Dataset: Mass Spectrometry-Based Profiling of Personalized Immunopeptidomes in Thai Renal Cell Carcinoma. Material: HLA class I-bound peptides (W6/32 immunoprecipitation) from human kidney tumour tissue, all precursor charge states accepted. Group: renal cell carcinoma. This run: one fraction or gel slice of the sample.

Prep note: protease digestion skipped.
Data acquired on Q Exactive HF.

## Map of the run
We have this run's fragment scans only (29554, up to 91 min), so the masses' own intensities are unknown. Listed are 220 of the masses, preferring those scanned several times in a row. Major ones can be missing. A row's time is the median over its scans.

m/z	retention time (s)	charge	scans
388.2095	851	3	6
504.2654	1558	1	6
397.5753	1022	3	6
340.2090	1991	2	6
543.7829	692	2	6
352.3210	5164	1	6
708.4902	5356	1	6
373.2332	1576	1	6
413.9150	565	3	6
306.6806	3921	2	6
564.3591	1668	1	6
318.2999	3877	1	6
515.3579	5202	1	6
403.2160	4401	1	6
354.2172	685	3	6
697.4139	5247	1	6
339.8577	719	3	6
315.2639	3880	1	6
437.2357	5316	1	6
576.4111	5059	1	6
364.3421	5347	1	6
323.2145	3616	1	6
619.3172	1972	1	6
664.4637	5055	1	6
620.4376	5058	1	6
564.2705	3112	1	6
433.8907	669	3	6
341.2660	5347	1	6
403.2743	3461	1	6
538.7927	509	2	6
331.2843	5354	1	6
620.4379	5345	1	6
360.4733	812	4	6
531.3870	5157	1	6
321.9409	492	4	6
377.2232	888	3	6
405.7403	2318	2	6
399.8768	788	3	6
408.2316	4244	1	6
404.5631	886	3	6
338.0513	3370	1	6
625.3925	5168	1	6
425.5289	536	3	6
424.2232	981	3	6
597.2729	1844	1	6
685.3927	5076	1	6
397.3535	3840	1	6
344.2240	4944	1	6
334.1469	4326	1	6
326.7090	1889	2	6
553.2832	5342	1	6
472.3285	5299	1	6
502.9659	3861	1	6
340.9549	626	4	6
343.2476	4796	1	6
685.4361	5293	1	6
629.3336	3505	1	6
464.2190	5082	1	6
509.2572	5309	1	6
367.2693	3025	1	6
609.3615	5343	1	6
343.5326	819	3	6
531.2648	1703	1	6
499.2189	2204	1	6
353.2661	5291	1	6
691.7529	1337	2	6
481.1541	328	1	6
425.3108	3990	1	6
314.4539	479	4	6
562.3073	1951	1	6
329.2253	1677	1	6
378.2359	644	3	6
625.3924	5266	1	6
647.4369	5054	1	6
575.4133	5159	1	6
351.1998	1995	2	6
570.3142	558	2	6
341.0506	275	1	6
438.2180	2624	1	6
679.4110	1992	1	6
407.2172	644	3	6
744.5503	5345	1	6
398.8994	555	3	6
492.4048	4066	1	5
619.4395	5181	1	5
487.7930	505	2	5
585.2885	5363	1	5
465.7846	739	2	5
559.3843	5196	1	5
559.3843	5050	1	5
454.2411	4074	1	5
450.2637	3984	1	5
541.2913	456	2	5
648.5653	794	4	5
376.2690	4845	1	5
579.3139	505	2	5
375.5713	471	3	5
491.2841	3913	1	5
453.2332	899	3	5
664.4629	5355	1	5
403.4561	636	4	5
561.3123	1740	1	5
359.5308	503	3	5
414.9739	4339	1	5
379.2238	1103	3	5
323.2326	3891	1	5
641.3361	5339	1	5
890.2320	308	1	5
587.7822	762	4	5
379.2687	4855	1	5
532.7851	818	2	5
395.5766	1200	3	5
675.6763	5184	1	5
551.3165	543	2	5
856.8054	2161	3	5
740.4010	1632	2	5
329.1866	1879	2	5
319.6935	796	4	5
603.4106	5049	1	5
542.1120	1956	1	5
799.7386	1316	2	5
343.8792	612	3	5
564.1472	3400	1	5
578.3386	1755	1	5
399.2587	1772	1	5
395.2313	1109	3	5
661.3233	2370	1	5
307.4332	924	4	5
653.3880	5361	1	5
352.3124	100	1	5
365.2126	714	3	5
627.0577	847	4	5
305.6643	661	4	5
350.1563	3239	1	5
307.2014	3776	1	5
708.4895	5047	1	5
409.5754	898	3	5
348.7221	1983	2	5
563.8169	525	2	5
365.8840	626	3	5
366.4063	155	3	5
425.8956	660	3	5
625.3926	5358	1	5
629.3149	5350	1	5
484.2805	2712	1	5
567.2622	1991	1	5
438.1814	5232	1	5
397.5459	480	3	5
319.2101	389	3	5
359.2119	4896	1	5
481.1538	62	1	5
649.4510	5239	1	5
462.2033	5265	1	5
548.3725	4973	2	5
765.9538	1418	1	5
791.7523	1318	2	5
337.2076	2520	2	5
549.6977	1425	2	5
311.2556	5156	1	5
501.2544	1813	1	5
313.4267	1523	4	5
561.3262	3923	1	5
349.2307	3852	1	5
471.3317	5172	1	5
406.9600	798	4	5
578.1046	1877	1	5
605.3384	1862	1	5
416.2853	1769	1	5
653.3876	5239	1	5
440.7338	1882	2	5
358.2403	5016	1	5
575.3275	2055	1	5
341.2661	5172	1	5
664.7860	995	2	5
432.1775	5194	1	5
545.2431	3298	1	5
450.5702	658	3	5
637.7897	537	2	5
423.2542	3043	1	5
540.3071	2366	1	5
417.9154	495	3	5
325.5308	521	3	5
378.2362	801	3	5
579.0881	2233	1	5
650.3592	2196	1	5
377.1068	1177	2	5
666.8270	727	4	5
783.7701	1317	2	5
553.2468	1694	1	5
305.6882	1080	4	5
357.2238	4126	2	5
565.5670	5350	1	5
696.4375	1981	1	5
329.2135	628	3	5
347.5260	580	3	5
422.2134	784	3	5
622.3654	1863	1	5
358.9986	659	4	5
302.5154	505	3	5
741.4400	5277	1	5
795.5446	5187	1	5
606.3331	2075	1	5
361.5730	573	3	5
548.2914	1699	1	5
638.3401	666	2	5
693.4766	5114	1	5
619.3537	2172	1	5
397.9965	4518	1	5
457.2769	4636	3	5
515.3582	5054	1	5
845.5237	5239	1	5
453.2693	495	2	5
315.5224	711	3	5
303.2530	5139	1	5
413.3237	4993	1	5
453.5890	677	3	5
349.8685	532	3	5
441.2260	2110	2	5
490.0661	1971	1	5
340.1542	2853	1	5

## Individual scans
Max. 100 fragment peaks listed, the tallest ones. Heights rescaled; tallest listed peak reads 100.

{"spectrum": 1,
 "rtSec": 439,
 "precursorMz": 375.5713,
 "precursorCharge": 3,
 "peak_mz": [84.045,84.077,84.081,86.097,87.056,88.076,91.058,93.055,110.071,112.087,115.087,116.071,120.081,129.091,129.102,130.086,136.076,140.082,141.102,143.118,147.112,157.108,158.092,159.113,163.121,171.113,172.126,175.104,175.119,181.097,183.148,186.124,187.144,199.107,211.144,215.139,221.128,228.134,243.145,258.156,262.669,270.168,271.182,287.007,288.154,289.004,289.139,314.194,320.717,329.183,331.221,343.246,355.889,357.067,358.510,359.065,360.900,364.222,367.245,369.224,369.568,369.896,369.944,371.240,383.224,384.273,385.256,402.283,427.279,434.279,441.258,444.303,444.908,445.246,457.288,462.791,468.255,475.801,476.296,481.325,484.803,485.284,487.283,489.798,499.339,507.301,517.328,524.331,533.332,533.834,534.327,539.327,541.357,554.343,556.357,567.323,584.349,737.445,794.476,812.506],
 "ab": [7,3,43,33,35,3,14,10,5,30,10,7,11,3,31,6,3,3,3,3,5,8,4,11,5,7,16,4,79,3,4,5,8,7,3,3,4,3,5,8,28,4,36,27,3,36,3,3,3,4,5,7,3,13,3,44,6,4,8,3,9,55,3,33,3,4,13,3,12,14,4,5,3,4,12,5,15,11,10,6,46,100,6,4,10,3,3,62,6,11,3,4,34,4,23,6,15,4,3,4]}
Explained peaks: 175.119 is y1 +R | 331.221 is y2 +R | 444.303 is y3 +L | 541.357 is y4 +P | 271.182 is y4++ | 320.717 is y5++ +V | 434.279 is y7++ +IN | 484.803 is y8++ +T | 258.156 is b2 +RT | 371.240 is b3 +I | 186.124 is b3++ | 485.284 is b4 +N | 243.145 is b4++ | 584.349 is b5 +V | 475.801 is b8++ +PLR | 157.108 is y1-H2O | 158.092 is y1-NH3 | 314.194 is y2-NH3 | 427.279 is y3-NH3 | 524.331 is y4-NH3 | 262.669 is y4-NH3++ | 737.445 is y6-NH3 | 369.224 is y6-NH3++ | 468.255 is b4-NH3 | 567.323 is b5-NH3 | 343.246 is a3 | 457.288 is a4 | 556.357 is a5 | 369.568 is p-H2O+++ | 369.896 is p-NH3+++ | 183.148 is internal PL-CO | 187.144 is internal TI-CO | 211.144 is internal PL | 215.139 is internal TI | 228.134 is internal IN | 329.183 is internal TIN | 367.245 is internal PLR | 86.097 is Imm-L/I | 87.056 is Imm-N | 112.087 is Imm-R-NH3
Peptide matches: {"RTINVPLRR": "99%"}
Source protein: Complement C1q subcomponent subunit B (C1QB, P02746)

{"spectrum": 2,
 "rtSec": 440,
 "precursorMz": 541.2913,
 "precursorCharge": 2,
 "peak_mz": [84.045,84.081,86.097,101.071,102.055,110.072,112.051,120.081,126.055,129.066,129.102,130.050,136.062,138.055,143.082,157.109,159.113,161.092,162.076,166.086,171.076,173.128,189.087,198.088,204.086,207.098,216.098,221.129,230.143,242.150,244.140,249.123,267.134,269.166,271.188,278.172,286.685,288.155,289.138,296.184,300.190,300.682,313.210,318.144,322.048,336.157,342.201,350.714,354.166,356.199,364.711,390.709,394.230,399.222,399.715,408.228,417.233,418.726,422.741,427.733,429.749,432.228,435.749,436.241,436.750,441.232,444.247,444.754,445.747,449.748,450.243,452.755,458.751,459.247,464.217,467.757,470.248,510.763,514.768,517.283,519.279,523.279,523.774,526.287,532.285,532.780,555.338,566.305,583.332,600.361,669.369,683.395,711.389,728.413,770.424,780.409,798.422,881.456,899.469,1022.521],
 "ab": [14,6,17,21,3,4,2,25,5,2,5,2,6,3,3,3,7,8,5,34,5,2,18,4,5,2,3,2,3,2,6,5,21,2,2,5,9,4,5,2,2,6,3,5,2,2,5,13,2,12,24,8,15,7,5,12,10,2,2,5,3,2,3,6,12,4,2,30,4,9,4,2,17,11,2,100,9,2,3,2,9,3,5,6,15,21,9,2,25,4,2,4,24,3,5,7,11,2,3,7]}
Explained peaks: 166.086 is y1 +F | 267.134 is y2 +T | 354.166 is y3 +S | 313.210 is b2 +RR | 244.140 is b4++ +SS | 600.361 is b5 +I | 300.682 is b5++ | 728.413 is b6 +Q | 364.711 is b6++ | 408.228 is b7++ +S | 458.751 is b8++ +T | 249.123 is y2-H2O | 336.157 is y3-H2O | 464.217 is y4-H2O | 296.184 is b2-NH3 | 470.248 is b4-NH3 | 583.332 is b5-NH3 | 711.389 is b6-NH3 | 356.199 is b6-NH3++ | 798.422 is b7-NH3 | 399.222 is b7-H2O++ | 399.715 is b7-NH3++ | 899.469 is b8-NH3 | 449.748 is b8-H2O++ | 532.285 is p-H2O++ | 532.780 is p-NH3++ | 161.092 is internal ST-CO | 171.076 is internal ST-H2O | 189.087 is internal ST | 198.088 is internal QS-H2O | 216.098 is internal QS | 242.150 is internal IQ | 288.155 is internal SSI | 84.045 is Imm-Q-NH3 | 86.097 is Imm-L/I | 101.071 is Imm-Q | 120.081 is Imm-F
Peptide matches: {"RRSSIQSTF": "99%"}
Source protein: Nicastrin (NCSTN, Q92542)

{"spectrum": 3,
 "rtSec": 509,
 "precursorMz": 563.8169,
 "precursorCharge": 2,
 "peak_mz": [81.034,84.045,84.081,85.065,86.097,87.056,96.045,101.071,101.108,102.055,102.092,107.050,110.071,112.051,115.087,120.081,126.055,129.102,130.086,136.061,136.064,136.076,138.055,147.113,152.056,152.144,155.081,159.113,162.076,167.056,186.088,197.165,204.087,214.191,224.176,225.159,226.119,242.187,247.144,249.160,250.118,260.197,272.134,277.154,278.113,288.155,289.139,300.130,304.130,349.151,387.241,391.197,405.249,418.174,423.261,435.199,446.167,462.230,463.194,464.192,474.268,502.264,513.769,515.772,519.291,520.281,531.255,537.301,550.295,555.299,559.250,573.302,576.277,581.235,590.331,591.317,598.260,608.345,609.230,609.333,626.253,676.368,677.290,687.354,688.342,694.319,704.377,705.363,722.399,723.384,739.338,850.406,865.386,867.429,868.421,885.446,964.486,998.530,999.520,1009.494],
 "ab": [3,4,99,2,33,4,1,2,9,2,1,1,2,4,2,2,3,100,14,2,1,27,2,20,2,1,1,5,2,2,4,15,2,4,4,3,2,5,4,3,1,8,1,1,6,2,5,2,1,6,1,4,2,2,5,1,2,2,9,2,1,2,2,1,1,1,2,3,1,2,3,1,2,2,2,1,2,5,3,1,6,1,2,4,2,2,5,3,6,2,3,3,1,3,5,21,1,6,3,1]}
Explained peaks: 147.113 is y1 +K | 260.197 is y2 +L | 423.261 is y3 +Y | 537.301 is y4 +N | 608.345 is y5 +A | 885.446 is y7 +YN | 998.530 is y8 +I | 242.187 is b2 +KI | 405.249 is b3 +Y | 519.291 is b4 +N | 590.331 is b5 +A | 704.377 is b6 +N | 867.429 is b7 +Y | 129.102 is y1-H2O | 130.086 is y1-NH3 | 520.281 is y4-NH3 | 591.317 is y5-NH3 | 705.363 is y6-NH3 | 868.421 is y7-NH3 | 224.176 is b2-H2O | 225.159 is b2-NH3 | 387.241 is b3-H2O | 502.264 is b4-NH3 | 573.302 is b5-NH3 | 687.354 is b6-NH3 | 850.406 is b7-NH3 | 101.108 is a1 | 214.191 is a2 | 555.299 is p-NH3++ | 300.130 is internal NAN | 349.151 is internal YNA | 391.197 is internal IYN | 463.194 is internal YNAN | 84.081 is Imm-K-NH3 | 86.097 is Imm-L/I | 87.056 is Imm-N | 136.076 is Imm-Y
Peptide matches: {"KIYNANYLK": "99%"}
Source protein: Protein FAM216A (FAM216A, Q8WUB2)

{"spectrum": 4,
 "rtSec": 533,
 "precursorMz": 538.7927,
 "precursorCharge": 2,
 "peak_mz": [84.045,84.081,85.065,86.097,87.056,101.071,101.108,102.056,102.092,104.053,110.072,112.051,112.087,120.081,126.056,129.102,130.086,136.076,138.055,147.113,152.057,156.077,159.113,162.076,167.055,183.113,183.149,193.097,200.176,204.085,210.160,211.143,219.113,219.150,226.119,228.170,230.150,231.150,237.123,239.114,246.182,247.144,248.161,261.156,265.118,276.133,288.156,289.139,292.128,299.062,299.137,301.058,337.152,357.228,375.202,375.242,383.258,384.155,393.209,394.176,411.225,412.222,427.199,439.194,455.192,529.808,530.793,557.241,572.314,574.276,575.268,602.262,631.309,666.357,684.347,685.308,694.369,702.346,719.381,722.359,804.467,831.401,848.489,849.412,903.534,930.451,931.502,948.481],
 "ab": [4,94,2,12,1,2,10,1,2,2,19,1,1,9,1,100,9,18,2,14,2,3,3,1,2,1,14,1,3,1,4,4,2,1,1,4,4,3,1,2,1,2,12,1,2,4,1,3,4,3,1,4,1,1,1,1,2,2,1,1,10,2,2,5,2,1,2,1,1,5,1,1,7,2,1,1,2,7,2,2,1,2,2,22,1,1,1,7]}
Explained peaks: 147.113 is y1 +K | 248.161 is y2 +T | 411.225 is y3 +Y | 631.309 is y5 +GY | 702.346 is y6 +A | 849.412 is y7 +F | 948.481 is y8 +V | 228.170 is b2 +KV | 375.242 is b3 +F | 666.357 is b6 +AGY | 129.102 is y1-H2O | 130.086 is y1-NH3 | 230.150 is y2-H2O | 393.209 is y3-H2O | 831.401 is y7-H2O | 210.160 is b2-H2O | 211.143 is b2-NH3 | 357.228 is b3-H2O | 101.108 is a1 | 200.176 is a2 | 276.133 is internal FAG | 292.128 is internal AGY | 375.202 is internal VFAG | 384.155 is internal GYY | 439.194 is internal FAGY | 455.192 is internal AGYY | 84.081 is Imm-K-NH3 | 120.081 is Imm-F | 136.076 is Imm-Y
Peptide matches: {"KVFAGYYTK": "99%"}
Source protein: Procollagen-lysine,2-oxoglutarate 5-dioxygenase 2 (PLOD2, O00469)

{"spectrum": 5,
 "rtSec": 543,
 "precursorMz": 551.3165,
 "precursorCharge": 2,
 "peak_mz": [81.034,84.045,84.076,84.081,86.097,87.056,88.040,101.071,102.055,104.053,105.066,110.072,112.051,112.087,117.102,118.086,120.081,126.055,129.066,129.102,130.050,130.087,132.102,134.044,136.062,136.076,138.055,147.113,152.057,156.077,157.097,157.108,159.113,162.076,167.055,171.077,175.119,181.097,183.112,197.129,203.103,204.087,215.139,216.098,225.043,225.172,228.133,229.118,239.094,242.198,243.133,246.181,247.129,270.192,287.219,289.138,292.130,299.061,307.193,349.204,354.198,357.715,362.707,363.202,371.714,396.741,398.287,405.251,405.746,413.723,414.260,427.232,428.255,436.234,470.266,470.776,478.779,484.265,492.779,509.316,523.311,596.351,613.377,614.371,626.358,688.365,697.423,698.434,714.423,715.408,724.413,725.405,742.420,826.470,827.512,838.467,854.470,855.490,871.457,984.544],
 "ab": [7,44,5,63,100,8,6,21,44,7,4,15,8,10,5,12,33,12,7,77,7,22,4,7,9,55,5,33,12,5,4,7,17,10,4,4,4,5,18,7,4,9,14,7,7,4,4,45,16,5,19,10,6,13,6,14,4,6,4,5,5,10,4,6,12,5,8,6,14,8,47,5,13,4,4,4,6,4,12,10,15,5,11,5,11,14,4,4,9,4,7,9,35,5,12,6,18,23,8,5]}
Explained peaks: 118.086 is y1 +V | 247.129 is y2 +E | 270.192 is b2 +RI | 398.287 is b3 +K | 613.377 is b5 +SQ | 307.193 is b5++ | 742.420 is b6 +E | 371.714 is b6++ | 428.255 is b7++ +L | 984.544 is b8 +E | 492.779 is b8++ | 229.118 is y2-H2O | 596.351 is b5-NH3 | 724.413 is b6-H2O | 362.707 is b6-H2O++ | 363.202 is b6-NH3++ | 484.265 is b8-NH3++ | 242.198 is a2 | 714.423 is a6 | 84.045 is Imm-E-H2O | 84.081 is Imm-K-NH3 | 86.097 is Imm-L/I | 101.071 is Imm-Q | 102.055 is Imm-E | 112.087 is Imm-R-NH3
Peptide matches: {"RIKSQELEV": "98%"}
Source protein: Cytoplasmic dynein 1 heavy chain 1 (DYNC1H1, Q14204)

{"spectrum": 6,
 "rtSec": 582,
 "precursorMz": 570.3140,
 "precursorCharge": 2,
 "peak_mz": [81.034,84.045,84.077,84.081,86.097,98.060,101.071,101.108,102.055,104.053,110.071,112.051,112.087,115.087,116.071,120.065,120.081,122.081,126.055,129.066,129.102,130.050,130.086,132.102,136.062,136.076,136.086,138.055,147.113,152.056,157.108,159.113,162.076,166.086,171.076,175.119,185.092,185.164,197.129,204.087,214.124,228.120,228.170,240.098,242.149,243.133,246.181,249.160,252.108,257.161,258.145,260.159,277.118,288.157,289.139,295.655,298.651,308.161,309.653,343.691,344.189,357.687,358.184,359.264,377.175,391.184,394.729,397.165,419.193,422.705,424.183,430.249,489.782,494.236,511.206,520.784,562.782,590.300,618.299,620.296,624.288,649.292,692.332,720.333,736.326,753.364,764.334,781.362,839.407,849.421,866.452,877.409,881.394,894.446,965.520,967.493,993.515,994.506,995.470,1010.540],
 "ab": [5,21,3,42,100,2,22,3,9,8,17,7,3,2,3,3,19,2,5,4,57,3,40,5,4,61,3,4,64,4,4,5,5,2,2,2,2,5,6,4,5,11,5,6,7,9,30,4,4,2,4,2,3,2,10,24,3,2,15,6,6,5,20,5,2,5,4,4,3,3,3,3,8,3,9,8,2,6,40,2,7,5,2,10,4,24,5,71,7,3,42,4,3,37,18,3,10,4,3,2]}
Explained peaks: 147.113 is y1 +K | 246.181 is y2 +V | 359.264 is y3 +I | 358.184 is b3 +RSN | 228.120 is b4++ +P | 618.299 is b5 +Y | 309.653 is b5++ | 781.362 is b6 +Y | 391.184 is b6++ | 894.446 is b7 +I | 993.515 is b8 +V | 129.102 is y1-H2O | 130.086 is y1-NH3 | 228.170 is y2-H2O | 764.334 is b6-NH3 | 590.300 is a5 | 753.364 is a6 | 866.452 is a7 | 965.520 is a8 | 424.183 is internal PYY | 84.081 is Imm-K-NH3 | 86.097 is Imm-L/I | 101.108 is Imm-K | 112.087 is Imm-R-NH3 | 136.076 is Imm-Y
Peptide matches: {"RSNPYYIVK": "98%"}
Source protein: Structural maintenance of chromosomes protein 3 (SMC3, Q9UQE7)

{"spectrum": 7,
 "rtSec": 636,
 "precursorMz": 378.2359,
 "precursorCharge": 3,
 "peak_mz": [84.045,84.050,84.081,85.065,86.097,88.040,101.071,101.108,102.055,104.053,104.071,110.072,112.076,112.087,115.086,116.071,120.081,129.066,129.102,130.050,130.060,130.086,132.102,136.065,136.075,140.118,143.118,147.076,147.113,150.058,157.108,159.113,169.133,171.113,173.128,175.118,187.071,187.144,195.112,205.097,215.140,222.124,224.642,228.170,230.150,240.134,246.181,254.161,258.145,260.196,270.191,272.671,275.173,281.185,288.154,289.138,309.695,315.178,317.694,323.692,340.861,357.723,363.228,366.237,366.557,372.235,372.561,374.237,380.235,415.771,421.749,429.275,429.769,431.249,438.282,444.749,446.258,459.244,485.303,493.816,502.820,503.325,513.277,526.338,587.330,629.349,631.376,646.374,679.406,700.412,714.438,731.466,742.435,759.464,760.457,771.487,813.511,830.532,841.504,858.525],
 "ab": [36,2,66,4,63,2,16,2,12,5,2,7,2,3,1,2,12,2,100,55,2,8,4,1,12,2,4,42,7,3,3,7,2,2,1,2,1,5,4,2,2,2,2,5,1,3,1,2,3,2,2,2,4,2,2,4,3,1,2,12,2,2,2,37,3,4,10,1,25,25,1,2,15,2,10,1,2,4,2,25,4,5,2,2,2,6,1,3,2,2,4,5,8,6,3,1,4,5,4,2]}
Explained peaks: 147.076 is y1 +Q | 275.173 is y2 +K | 374.237 is y3 +V | 157.108 is b2++ +RR | 646.374 is b5 +YIG | 323.692 is b5++ | 759.464 is b6 +I | 380.235 is b6++ | 858.525 is b7 +V | 429.769 is b7++ | 493.816 is b8++ +K | 129.066 is y1-H2O | 130.050 is y1-NH3 | 258.145 is y2-NH3 | 459.244 is b3-NH3 | 629.349 is b5-NH3 | 315.178 is b5-NH3++ | 742.435 is b6-NH3 | 841.504 is b7-NH3 | 485.303 is b8-NH3++ | 731.466 is a6 | 830.532 is a7 | 372.235 is p-H2O+++ | 372.561 is p-NH3+++ | 84.045 is Imm-Q-NH3 | 84.081 is Imm-K-NH3 | 86.097 is Imm-L/I | 101.071 is Imm-Q | 101.108 is Imm-K | 112.087 is Imm-R-NH3 | 136.075 is Imm-Y
Peptide matches: {"RRYIGIVKQ": "98%"}
Source protein: Heterogeneous nuclear ribonucleoprotein F (HNRNPF, P52597)

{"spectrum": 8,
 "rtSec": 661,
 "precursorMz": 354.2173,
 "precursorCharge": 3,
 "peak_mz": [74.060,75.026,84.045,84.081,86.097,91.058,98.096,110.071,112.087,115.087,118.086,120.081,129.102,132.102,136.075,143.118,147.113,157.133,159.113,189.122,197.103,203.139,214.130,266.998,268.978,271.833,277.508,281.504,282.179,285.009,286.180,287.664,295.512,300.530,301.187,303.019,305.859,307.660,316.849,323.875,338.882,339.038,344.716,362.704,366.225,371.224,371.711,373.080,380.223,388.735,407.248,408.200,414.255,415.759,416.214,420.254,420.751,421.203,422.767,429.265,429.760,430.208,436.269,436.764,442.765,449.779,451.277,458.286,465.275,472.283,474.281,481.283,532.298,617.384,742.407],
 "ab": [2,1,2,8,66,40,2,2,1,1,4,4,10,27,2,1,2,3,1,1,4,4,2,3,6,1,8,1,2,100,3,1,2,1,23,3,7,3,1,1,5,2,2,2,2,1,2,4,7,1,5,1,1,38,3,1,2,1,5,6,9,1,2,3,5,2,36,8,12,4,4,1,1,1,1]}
Explained peaks: 132.102 is y1 +I | 203.139 is y2 +A | 214.130 is b2 +GR | 287.664 is b5++ +FGR | 380.223 is b7++ +KG | 429.760 is b8++ +V | 465.275 is b9++ +A | 197.103 is b2-NH3 | 742.407 is b7-NH3 | 371.711 is b7-NH3++ | 420.751 is b8-H2O++ | 84.081 is Imm-K-NH3 | 86.097 is Imm-L/I | 112.087 is Imm-R-NH3 | 120.081 is Imm-F
Peptide matches: {"GRFGRKGVAI": "95%"}
Source protein: Eukaryotic initiation factor 4A-I (EIF4A1, P60842) (or a close relative)

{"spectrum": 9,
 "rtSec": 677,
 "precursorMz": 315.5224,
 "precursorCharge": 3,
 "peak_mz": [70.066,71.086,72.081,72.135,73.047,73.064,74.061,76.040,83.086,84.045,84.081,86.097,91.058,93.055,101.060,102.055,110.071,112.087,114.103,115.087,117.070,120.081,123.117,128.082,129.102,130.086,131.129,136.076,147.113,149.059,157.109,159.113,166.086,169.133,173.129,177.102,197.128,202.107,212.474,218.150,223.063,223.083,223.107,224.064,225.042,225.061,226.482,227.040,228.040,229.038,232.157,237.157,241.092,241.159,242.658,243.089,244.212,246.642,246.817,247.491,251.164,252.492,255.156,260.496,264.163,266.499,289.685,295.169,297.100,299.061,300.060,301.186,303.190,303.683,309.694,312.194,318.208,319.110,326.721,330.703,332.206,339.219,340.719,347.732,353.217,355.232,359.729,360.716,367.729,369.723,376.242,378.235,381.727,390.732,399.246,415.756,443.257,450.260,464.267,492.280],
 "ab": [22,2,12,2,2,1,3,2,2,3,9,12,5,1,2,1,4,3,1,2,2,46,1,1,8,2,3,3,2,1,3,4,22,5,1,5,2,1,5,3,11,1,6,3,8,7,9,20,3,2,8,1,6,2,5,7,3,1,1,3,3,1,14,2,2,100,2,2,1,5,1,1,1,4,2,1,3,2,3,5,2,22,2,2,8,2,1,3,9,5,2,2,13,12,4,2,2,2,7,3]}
Explained peaks: 166.086 is y1 +F | 223.107 is y2 +G | 157.109 is b2++ +RR | 312.194 is b5++ +GRP | 255.156 is b4-NH3++ | 303.190 is b5-H2O++ | 303.683 is b5-NH3++ | 353.217 is b6-NH3++ | 381.727 is b7-NH3++ | 70.066 is Imm-P | 72.081 is Imm-V | 112.087 is Imm-R-NH3 | 120.081 is Imm-F
Peptide matches: {"RRGRPVGF": "80%"}
Source protein: Heterogeneous nuclear ribonucleoprotein K (HNRNPK, P61978), if the peptide is right

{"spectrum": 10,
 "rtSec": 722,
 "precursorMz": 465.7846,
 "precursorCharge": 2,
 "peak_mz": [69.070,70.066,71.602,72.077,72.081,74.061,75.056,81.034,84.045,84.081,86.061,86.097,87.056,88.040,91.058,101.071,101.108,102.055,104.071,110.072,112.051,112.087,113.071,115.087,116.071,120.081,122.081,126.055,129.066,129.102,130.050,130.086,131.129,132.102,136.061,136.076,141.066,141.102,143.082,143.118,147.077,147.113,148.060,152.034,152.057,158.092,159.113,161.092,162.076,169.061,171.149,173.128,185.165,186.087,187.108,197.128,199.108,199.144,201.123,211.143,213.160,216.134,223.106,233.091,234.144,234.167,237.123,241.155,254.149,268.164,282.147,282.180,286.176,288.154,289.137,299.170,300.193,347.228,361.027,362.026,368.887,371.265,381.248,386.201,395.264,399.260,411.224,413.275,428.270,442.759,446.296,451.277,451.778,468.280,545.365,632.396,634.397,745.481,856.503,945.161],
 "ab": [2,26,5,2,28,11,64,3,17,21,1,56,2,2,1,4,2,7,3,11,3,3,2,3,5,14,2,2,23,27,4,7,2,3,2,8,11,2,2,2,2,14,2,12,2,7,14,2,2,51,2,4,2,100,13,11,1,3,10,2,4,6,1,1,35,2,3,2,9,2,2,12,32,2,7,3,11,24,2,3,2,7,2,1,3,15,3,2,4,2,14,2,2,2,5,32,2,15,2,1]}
Explained peaks: 147.113 is y1 +K | 234.144 is y2 +S | 347.228 is y3 +I | 446.296 is y4 +V | 545.365 is y5 +V | 632.396 is y6 +S | 745.481 is y7 +I | 186.087 is b2 +GQ | 299.170 is b3 +I | 386.201 is b4 +S | 129.102 is y1-H2O | 130.086 is y1-NH3 | 216.134 is y2-H2O | 428.270 is y8-H2O++ | 169.061 is b2-NH3 | 282.147 is b3-NH3 | 158.092 is a2 | 159.113 is internal SV-CO | 171.149 is internal VV-CO | 173.128 is internal IS-CO | 185.165 is internal VI-CO | 187.108 is internal SV | 199.144 is internal VV | 201.123 is internal IS | 213.160 is internal VI | 268.164 is internal SVV-H2O | 282.180 is internal ISV-H2O | 286.176 is internal SVV | 300.193 is internal ISV | 399.260 is internal ISVV | 72.081 is Imm-V | 84.045 is Imm-Q-NH3 | 84.081 is Imm-K-NH3 | 86.097 is Imm-L/I | 101.071 is Imm-Q | 101.108 is Imm-K
Peptide matches: {"GQISVVISK": "99%"}
Source protein: Discoidin, CUB and LCCL domain-containing protein 2 (DCBLD2, Q96PD2)

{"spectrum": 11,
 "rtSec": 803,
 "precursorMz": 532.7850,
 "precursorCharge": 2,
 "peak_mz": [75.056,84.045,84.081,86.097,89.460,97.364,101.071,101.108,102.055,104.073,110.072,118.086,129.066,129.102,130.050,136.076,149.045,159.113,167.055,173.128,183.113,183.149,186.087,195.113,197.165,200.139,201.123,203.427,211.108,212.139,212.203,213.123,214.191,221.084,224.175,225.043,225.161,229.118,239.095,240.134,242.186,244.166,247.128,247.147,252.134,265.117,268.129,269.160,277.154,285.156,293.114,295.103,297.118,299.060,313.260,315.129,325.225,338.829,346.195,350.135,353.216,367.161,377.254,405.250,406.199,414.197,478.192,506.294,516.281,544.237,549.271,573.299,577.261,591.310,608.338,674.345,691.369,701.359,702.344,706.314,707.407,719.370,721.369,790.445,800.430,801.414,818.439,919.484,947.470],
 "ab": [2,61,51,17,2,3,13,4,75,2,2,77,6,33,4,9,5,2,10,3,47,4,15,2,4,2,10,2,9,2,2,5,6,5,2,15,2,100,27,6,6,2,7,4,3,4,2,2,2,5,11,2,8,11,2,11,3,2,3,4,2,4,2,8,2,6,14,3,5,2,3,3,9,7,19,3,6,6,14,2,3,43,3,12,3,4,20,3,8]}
Explained peaks: 118.086 is y1 +V | 247.128 is y2 +E | 346.195 is y3 +V | 242.186 is b2 +KI | 405.250 is b3 +Y | 591.310 is b5 +EG | 719.370 is b6 +Q | 818.439 is b7 +V | 947.470 is b8 +E | 229.118 is y2-H2O | 224.175 is b2-H2O | 225.161 is b2-NH3 | 516.281 is b4-H2O | 573.299 is b5-H2O | 701.359 is b6-H2O | 702.344 is b6-NH3 | 800.430 is b7-H2O | 801.414 is b7-NH3 | 101.108 is a1 | 214.191 is a2 | 377.254 is a3 | 790.445 is a7 | 919.484 is a8 | 285.156 is internal GQV | 297.118 is internal EGQ-H2O | 315.129 is internal EGQ | 350.135 is internal YEG | 406.199 is internal IYE | 414.197 is internal EGQV | 478.192 is internal YEGQ | 84.045 is Imm-E-H2O | 84.081 is Imm-K-NH3 | 86.097 is Imm-L/I | 101.071 is Imm-Q | 102.055 is Imm-E | 136.076 is Imm-Y
Peptide matches: {"KIYEGQVEV": "99%"}
Source protein: Large ribosomal subunit protein uL18 (RPL5, P46777)

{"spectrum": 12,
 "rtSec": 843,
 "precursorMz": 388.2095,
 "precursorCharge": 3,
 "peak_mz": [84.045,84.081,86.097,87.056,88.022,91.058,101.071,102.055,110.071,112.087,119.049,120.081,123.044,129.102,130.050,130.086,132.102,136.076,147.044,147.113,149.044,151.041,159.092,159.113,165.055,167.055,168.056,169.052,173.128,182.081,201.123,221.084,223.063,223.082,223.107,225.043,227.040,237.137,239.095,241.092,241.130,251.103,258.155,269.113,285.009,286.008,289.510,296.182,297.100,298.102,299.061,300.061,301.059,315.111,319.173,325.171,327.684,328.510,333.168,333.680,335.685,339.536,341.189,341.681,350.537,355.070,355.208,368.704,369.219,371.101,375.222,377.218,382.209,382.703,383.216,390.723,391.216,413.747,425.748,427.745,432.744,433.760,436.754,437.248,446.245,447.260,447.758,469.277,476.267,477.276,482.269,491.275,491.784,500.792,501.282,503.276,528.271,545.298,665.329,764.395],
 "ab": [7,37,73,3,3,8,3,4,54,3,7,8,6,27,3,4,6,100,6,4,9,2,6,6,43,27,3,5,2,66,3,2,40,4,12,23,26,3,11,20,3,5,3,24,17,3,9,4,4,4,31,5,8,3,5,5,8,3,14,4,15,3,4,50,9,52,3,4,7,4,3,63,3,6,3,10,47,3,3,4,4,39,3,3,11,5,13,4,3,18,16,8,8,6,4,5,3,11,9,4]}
Explained peaks: 182.081 is y1 +Y | 269.113 is y2 +S | 258.155 is b2 +TR | 545.298 is b4 +MR | 341.681 is b5++ +H | 391.216 is b6++ +V | 447.758 is b7++ +I | 491.275 is b8++ +S | 251.103 is y2-H2O | 241.130 is b2-NH3 | 528.271 is b4-NH3 | 665.329 is b5-NH3 | 333.168 is b5-NH3++ | 764.395 is b6-NH3 | 382.703 is b6-NH3++ | 482.269 is b8-H2O++ | 382.209 is p-H2O+++ | 437.248 is internal HVIS | 86.097 is Imm-L/I | 110.071 is Imm-H | 112.087 is Imm-R-NH3 | 136.076 is Imm-Y
Peptide matches: {"TRMRHVISY": "99%"}
Source protein: Cytochrome b-c1 complex subunit 8 (UQCRQ, O14949)

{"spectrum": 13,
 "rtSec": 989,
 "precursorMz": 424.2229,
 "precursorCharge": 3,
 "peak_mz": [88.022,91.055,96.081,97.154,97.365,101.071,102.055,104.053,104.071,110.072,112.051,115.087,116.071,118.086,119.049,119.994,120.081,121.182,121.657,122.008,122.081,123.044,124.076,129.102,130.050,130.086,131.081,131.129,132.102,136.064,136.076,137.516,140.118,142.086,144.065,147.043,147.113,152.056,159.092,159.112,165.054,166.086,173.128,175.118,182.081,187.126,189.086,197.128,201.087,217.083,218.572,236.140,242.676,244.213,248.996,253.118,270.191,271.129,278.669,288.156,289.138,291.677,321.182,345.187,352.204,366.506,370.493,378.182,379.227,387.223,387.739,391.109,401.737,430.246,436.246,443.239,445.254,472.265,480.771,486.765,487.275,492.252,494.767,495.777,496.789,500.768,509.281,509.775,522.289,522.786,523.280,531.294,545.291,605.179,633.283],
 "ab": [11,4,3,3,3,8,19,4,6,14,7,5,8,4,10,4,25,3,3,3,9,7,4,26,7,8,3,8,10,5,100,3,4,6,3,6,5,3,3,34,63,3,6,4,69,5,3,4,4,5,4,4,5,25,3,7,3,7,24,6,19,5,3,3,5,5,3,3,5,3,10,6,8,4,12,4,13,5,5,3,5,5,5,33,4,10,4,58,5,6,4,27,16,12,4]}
Explained peaks: 182.081 is y1 +Y | 253.118 is y2 +A | 278.669 is b4++ | 352.204 is b5++ +F | 401.737 is b6++ +V | 445.254 is b7++ +S | 509.775 is b8++ +E | 545.291 is b9++ +A | 436.246 is b7-H2O++ | 500.768 is b8-H2O++ | 102.055 is Imm-E | 120.081 is Imm-F | 136.076 is Imm-Y
Peptide matches: {"RRKDFVSEAY": "98%"}
Source protein: Cytoplasmic FMR1-interacting protein 1 (CYFIP1, Q7L576) (or a close relative)

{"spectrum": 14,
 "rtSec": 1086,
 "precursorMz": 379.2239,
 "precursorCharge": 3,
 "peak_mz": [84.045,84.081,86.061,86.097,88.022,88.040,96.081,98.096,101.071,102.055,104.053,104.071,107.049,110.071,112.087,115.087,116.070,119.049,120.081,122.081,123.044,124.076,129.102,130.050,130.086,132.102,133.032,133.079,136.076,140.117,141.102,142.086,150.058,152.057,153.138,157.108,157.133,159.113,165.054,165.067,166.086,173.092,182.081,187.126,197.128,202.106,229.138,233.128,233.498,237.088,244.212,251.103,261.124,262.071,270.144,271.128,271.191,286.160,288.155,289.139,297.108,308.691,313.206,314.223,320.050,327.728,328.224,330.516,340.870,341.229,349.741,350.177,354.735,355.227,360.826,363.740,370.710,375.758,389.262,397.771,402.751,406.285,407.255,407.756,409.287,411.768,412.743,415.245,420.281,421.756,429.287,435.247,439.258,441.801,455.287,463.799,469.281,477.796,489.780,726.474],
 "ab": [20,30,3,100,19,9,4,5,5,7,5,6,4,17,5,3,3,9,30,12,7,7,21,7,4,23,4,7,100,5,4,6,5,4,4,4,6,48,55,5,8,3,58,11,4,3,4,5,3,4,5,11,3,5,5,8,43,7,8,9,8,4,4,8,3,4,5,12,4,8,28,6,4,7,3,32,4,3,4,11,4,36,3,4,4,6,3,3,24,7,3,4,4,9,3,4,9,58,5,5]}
Explained peaks: 182.081 is y1 +Y | 297.108 is y2 +D | 313.206 is b2 +RR | 157.108 is b2++ | 328.224 is b5++ +KLT | 726.474 is b6 +A | 363.740 is b6++ | 420.281 is b7++ +L | 477.796 is b8++ +D | 354.735 is b6-H2O++ | 355.227 is b6-NH3++ | 411.768 is b7-NH3++ | 469.281 is b8-NH3++ | 84.081 is Imm-K-NH3 | 86.097 is Imm-L/I | 88.040 is Imm-D | 112.087 is Imm-R-NH3 | 136.076 is Imm-Y
Peptide matches: {"RRKLTALDY": "90%"}
Source protein: RNA transcription, translation and transport factor protein (RTRAF, Q9Y224)

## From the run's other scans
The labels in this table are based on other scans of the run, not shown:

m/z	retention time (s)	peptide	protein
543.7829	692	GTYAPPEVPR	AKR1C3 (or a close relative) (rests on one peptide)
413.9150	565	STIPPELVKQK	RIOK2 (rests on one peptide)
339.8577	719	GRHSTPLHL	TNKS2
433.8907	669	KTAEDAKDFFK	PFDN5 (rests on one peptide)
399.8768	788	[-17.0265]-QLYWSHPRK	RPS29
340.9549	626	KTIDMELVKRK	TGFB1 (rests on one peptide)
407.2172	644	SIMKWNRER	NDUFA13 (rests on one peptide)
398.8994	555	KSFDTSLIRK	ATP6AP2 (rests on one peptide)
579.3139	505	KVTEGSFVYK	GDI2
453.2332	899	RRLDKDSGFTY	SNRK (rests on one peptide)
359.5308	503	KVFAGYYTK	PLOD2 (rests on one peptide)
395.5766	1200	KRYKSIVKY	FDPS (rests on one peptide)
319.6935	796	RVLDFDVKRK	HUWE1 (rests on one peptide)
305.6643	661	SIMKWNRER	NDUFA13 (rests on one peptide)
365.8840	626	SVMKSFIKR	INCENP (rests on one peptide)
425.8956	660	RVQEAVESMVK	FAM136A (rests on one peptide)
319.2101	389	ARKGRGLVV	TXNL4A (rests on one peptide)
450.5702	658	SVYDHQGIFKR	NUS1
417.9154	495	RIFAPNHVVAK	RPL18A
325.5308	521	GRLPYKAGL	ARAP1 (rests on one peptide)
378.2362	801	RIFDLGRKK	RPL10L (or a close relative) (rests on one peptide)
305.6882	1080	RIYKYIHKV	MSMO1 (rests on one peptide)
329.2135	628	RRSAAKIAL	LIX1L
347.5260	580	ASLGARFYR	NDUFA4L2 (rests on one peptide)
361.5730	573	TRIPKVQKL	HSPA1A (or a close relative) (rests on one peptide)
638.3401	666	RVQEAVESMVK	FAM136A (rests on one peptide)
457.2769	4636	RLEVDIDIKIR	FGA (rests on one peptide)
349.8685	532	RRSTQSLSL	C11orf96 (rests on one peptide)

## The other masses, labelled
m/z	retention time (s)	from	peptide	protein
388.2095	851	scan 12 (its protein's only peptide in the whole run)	TRMRHVISY	UQCRQ (rests on one peptide)
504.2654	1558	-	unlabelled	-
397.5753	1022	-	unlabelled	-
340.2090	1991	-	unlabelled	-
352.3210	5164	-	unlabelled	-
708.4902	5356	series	probably a PEG-type polymer or detergent, in a series with steps of C2H4O	-
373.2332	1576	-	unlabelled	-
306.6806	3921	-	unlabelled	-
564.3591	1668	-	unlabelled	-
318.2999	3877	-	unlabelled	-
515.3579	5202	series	probably a PEG-type polymer or detergent, in a series with steps of C2H4O	-
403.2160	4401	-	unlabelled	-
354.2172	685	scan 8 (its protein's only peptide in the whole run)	GRFGRKGVAI	EIF4A1 (or a close relative) (rests on one peptide)
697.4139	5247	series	probably a PEG-type polymer or detergent, in a series with steps of C2H4O	-
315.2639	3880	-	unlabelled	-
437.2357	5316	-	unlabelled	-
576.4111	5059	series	probably a PEG-type polymer or detergent, in a series with steps of C2H4O	-
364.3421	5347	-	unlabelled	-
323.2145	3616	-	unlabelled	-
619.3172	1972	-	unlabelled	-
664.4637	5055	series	probably a PEG-type polymer or detergent, in a series with steps of C2H4O	-
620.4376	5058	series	probably a PEG-type polymer or detergent, in a series with steps of C2H4O	-
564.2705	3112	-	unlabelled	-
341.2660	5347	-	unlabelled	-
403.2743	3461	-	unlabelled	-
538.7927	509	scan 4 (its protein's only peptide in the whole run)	KVFAGYYTK	PLOD2 (rests on one peptide)
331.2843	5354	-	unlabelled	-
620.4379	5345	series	probably a PEG-type polymer or detergent, in a series with steps of C2H4O	-
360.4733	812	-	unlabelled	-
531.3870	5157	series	probably a PEG-type polymer or detergent, in a series with steps of C2H4O	-
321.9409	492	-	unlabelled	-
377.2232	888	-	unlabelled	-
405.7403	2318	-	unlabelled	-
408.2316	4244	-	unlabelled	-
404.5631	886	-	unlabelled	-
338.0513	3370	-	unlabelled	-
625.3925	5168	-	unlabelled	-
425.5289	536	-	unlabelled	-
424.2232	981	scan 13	RRKDFVSEAY	CYFIP1 (or a close relative)
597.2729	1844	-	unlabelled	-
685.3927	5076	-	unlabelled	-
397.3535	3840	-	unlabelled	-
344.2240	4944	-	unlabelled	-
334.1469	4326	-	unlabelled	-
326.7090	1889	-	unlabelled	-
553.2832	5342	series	probably a PEG-type polymer or detergent, in a series with steps of C2H4O	-
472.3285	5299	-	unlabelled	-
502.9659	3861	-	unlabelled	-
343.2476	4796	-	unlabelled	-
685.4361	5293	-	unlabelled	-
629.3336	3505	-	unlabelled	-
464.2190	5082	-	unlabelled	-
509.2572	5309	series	probably a PEG-type polymer or detergent, in a series with steps of C2H4O	-
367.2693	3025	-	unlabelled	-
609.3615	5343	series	probably a PEG-type polymer or detergent, in a series with steps of C2H4O	-
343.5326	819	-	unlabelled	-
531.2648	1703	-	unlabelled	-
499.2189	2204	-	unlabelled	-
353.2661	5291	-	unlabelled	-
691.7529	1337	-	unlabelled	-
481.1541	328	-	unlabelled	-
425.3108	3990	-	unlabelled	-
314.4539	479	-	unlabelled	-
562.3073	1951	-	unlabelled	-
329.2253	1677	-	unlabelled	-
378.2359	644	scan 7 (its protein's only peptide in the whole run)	RRYIGIVKQ	HNRNPF (rests on one peptide)
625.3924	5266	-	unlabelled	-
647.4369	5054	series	probably a PEG-type polymer or detergent, in a series with steps of C2H4O	-
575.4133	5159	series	probably a PEG-type polymer or detergent, in a series with steps of C2H4O	-
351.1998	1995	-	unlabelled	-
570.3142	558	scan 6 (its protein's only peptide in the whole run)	RSNPYYIVK	SMC3 (rests on one peptide)
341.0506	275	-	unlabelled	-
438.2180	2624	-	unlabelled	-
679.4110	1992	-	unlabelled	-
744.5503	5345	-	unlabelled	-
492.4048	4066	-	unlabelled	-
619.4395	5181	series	probably a PEG-type polymer or detergent, in a series with steps of C2H4O	-
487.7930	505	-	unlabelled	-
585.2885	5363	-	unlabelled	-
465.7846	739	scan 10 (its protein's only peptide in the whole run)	GQISVVISK	DCBLD2 (rests on one peptide)
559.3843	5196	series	probably a PEG-type polymer or detergent, in a series with steps of C2H4O	-
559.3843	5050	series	probably a PEG-type polymer or detergent, in a series with steps of C2H4O	-
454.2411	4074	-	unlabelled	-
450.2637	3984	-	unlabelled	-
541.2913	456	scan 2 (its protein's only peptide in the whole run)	RRSSIQSTF	NCSTN (rests on one peptide)
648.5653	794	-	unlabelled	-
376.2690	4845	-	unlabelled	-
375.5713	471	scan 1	RTINVPLRR	C1QB
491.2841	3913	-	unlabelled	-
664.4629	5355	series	probably a PEG-type polymer or detergent, in a series with steps of C2H4O	-
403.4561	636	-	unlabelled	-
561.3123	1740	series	probably a PEG-type polymer or detergent, in a series with steps of C2H4O	-
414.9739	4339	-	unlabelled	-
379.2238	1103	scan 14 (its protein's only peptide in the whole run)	RRKLTALDY	RTRAF (rests on one peptide)
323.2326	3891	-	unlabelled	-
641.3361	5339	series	probably a PEG-type polymer or detergent, in a series with steps of C2H4O	-
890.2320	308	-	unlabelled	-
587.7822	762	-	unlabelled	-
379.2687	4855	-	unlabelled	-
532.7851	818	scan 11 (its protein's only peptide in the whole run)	KIYEGQVEV	RPL5 (rests on one peptide)
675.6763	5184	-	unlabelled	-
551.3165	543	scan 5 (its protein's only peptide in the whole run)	RIKSQELEV	DYNC1H1 (rests on one peptide)
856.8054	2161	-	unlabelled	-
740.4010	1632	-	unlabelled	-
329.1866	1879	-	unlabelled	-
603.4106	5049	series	probably a PEG-type polymer or detergent, in a series with steps of C2H4O	-
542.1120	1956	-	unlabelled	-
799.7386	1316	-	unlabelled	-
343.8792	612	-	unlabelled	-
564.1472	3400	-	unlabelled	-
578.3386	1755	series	probably a PEG-type polymer or detergent, in a series with steps of C2H4O	-
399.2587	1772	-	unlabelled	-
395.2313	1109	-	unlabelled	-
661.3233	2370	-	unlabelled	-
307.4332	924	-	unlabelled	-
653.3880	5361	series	probably a PEG-type polymer or detergent, in a series with steps of C2H4O	-
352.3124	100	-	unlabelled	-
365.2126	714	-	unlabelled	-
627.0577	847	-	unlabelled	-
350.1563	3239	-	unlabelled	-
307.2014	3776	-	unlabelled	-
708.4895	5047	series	probably a PEG-type polymer or detergent, in a series with steps of C2H4O	-
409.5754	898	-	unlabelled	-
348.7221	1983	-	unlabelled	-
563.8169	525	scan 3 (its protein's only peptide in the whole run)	KIYNANYLK	FAM216A (rests on one peptide)
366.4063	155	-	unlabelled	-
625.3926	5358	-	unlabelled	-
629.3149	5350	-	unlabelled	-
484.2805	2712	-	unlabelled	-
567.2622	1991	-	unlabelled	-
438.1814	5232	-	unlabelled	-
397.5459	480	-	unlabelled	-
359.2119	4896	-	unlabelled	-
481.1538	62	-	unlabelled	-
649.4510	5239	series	probably a PEG-type polymer or detergent, in a series with steps of C2H4O	-
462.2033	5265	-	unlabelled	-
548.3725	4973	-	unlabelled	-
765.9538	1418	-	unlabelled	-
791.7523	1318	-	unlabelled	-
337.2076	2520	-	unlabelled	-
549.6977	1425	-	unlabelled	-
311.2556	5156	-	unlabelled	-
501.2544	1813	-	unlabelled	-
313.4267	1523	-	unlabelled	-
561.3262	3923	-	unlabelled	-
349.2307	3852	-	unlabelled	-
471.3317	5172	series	probably a PEG-type polymer or detergent, in a series with steps of C2H4O	-
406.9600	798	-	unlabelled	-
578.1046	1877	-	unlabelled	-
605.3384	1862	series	probably a PEG-type polymer or detergent, in a series with steps of C2H4O	-
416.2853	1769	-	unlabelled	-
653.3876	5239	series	probably a PEG-type polymer or detergent, in a series with steps of C2H4O	-
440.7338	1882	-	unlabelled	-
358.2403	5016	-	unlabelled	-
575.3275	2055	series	probably a PEG-type polymer or detergent, in a series with steps of C2H4O	-
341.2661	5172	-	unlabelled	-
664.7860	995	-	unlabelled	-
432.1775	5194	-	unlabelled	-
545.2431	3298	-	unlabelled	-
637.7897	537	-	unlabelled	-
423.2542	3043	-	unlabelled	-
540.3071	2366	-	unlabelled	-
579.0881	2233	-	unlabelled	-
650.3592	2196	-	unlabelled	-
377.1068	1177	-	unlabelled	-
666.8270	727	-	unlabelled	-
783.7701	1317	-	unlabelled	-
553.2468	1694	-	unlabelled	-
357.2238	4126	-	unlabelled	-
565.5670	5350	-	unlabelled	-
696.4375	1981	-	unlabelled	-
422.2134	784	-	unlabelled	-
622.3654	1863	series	probably a PEG-type polymer or detergent, in a series with steps of C2H4O	-
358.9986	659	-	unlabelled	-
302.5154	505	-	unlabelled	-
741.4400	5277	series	probably a PEG-type polymer or detergent, in a series with steps of C2H4O	-
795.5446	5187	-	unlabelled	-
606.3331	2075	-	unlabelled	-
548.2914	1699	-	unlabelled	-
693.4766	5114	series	probably a PEG-type polymer or detergent, in a series with steps of C2H4O	-
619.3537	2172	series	probably a PEG-type polymer or detergent, in a series with steps of C2H4O	-
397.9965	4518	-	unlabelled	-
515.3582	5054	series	probably a PEG-type polymer or detergent, in a series with steps of C2H4O	-
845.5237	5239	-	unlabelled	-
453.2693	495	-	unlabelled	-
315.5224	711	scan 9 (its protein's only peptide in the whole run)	RRGRPVGF (uncertain)	HNRNPK, if the peptide is right (rests on one peptide)
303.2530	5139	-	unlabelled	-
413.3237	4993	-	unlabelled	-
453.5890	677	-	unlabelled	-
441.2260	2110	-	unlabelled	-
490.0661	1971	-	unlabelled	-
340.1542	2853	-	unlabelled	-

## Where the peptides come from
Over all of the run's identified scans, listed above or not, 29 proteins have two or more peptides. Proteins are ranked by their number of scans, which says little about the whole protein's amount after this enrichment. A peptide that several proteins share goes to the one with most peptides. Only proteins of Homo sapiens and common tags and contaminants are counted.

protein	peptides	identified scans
Albumin (ALB, P02769, Bos taurus), a common contaminant	2	187
Poly [ADP-ribose] polymerase tankyrase-2 (TNKS2, Q9H2K2)	2	17
Small ribosomal subunit protein uS14 (RPS29, P62273)	2	16
Rab GDP dissociation inhibitor beta (GDI2, P50395)	2	10
LIX1-like protein (LIX1L, Q8IVB5)	2	9
Rab GDP dissociation inhibitor alpha (GDI1, P31150)	2	8
Ceruloplasmin (CP, P00450)	2	8
Large ribosomal subunit protein eL20 (RPL18A, Q02543)	2	8
Cytoplasmic FMR1-interacting protein 1 (CYFIP1, Q7L576)	2	7
Complement C1q subcomponent subunit B (C1QB, P02746)	2	6
Plectin (PLEC, Q15149)	2	6
Beta-2-microglobulin (B2M, P61769)	2	6
Dehydrodolichyl diphosphate synthase complex subunit NUS1 (NUS1, Q96E22)	2	6
Vimentin (VIM, P08670)	5	5
Large ribosomal subunit protein uL1 (RPL10A, P62906)	2	5
Cell division cycle 5-like protein (CDC5L, Q99459)	2	4
Vascular cell adhesion protein 1 (VCAM1, P19320)	2	4
Phosphoglycerate kinase 1 (PGK1, P00558)	3	3
Serine/threonine-protein phosphatase 6 regulatory ankyrin repeat subunit B (ANKRD44, Q8N8A2)	2	3
Ankyrin repeat and KH domain-containing protein 1 (ANKHD1, Q8IWZ3)	2	3
Versican core protein (VCAN, P13611)	2	3
Lysine-specific demethylase 3A (KDM3A, Q9Y4C1)	2	3
U5 small nuclear ribonucleoprotein 200 kDa helicase (SNRNP200, O75643)	2	3
Fructose-bisphosphate aldolase A (ALDOA, P04075)	2	2
General transcription factor II-I (GTF2I, P78347)	2	2
Protein SDA1 homolog (SDAD1, Q9NVU7)	2	2
Hydroxyacylglutathione hydrolase-like protein (HAGHL, Q6PII5)	2	2
Biorientation of chromosomes in cell division protein 1-like 1 (BOD1L1, Q8NFC6)	2	2
Dolichyl-diphosphooligosaccharide--protein glycosyltransferase subunit 1 (RPN1, P04843)	2	2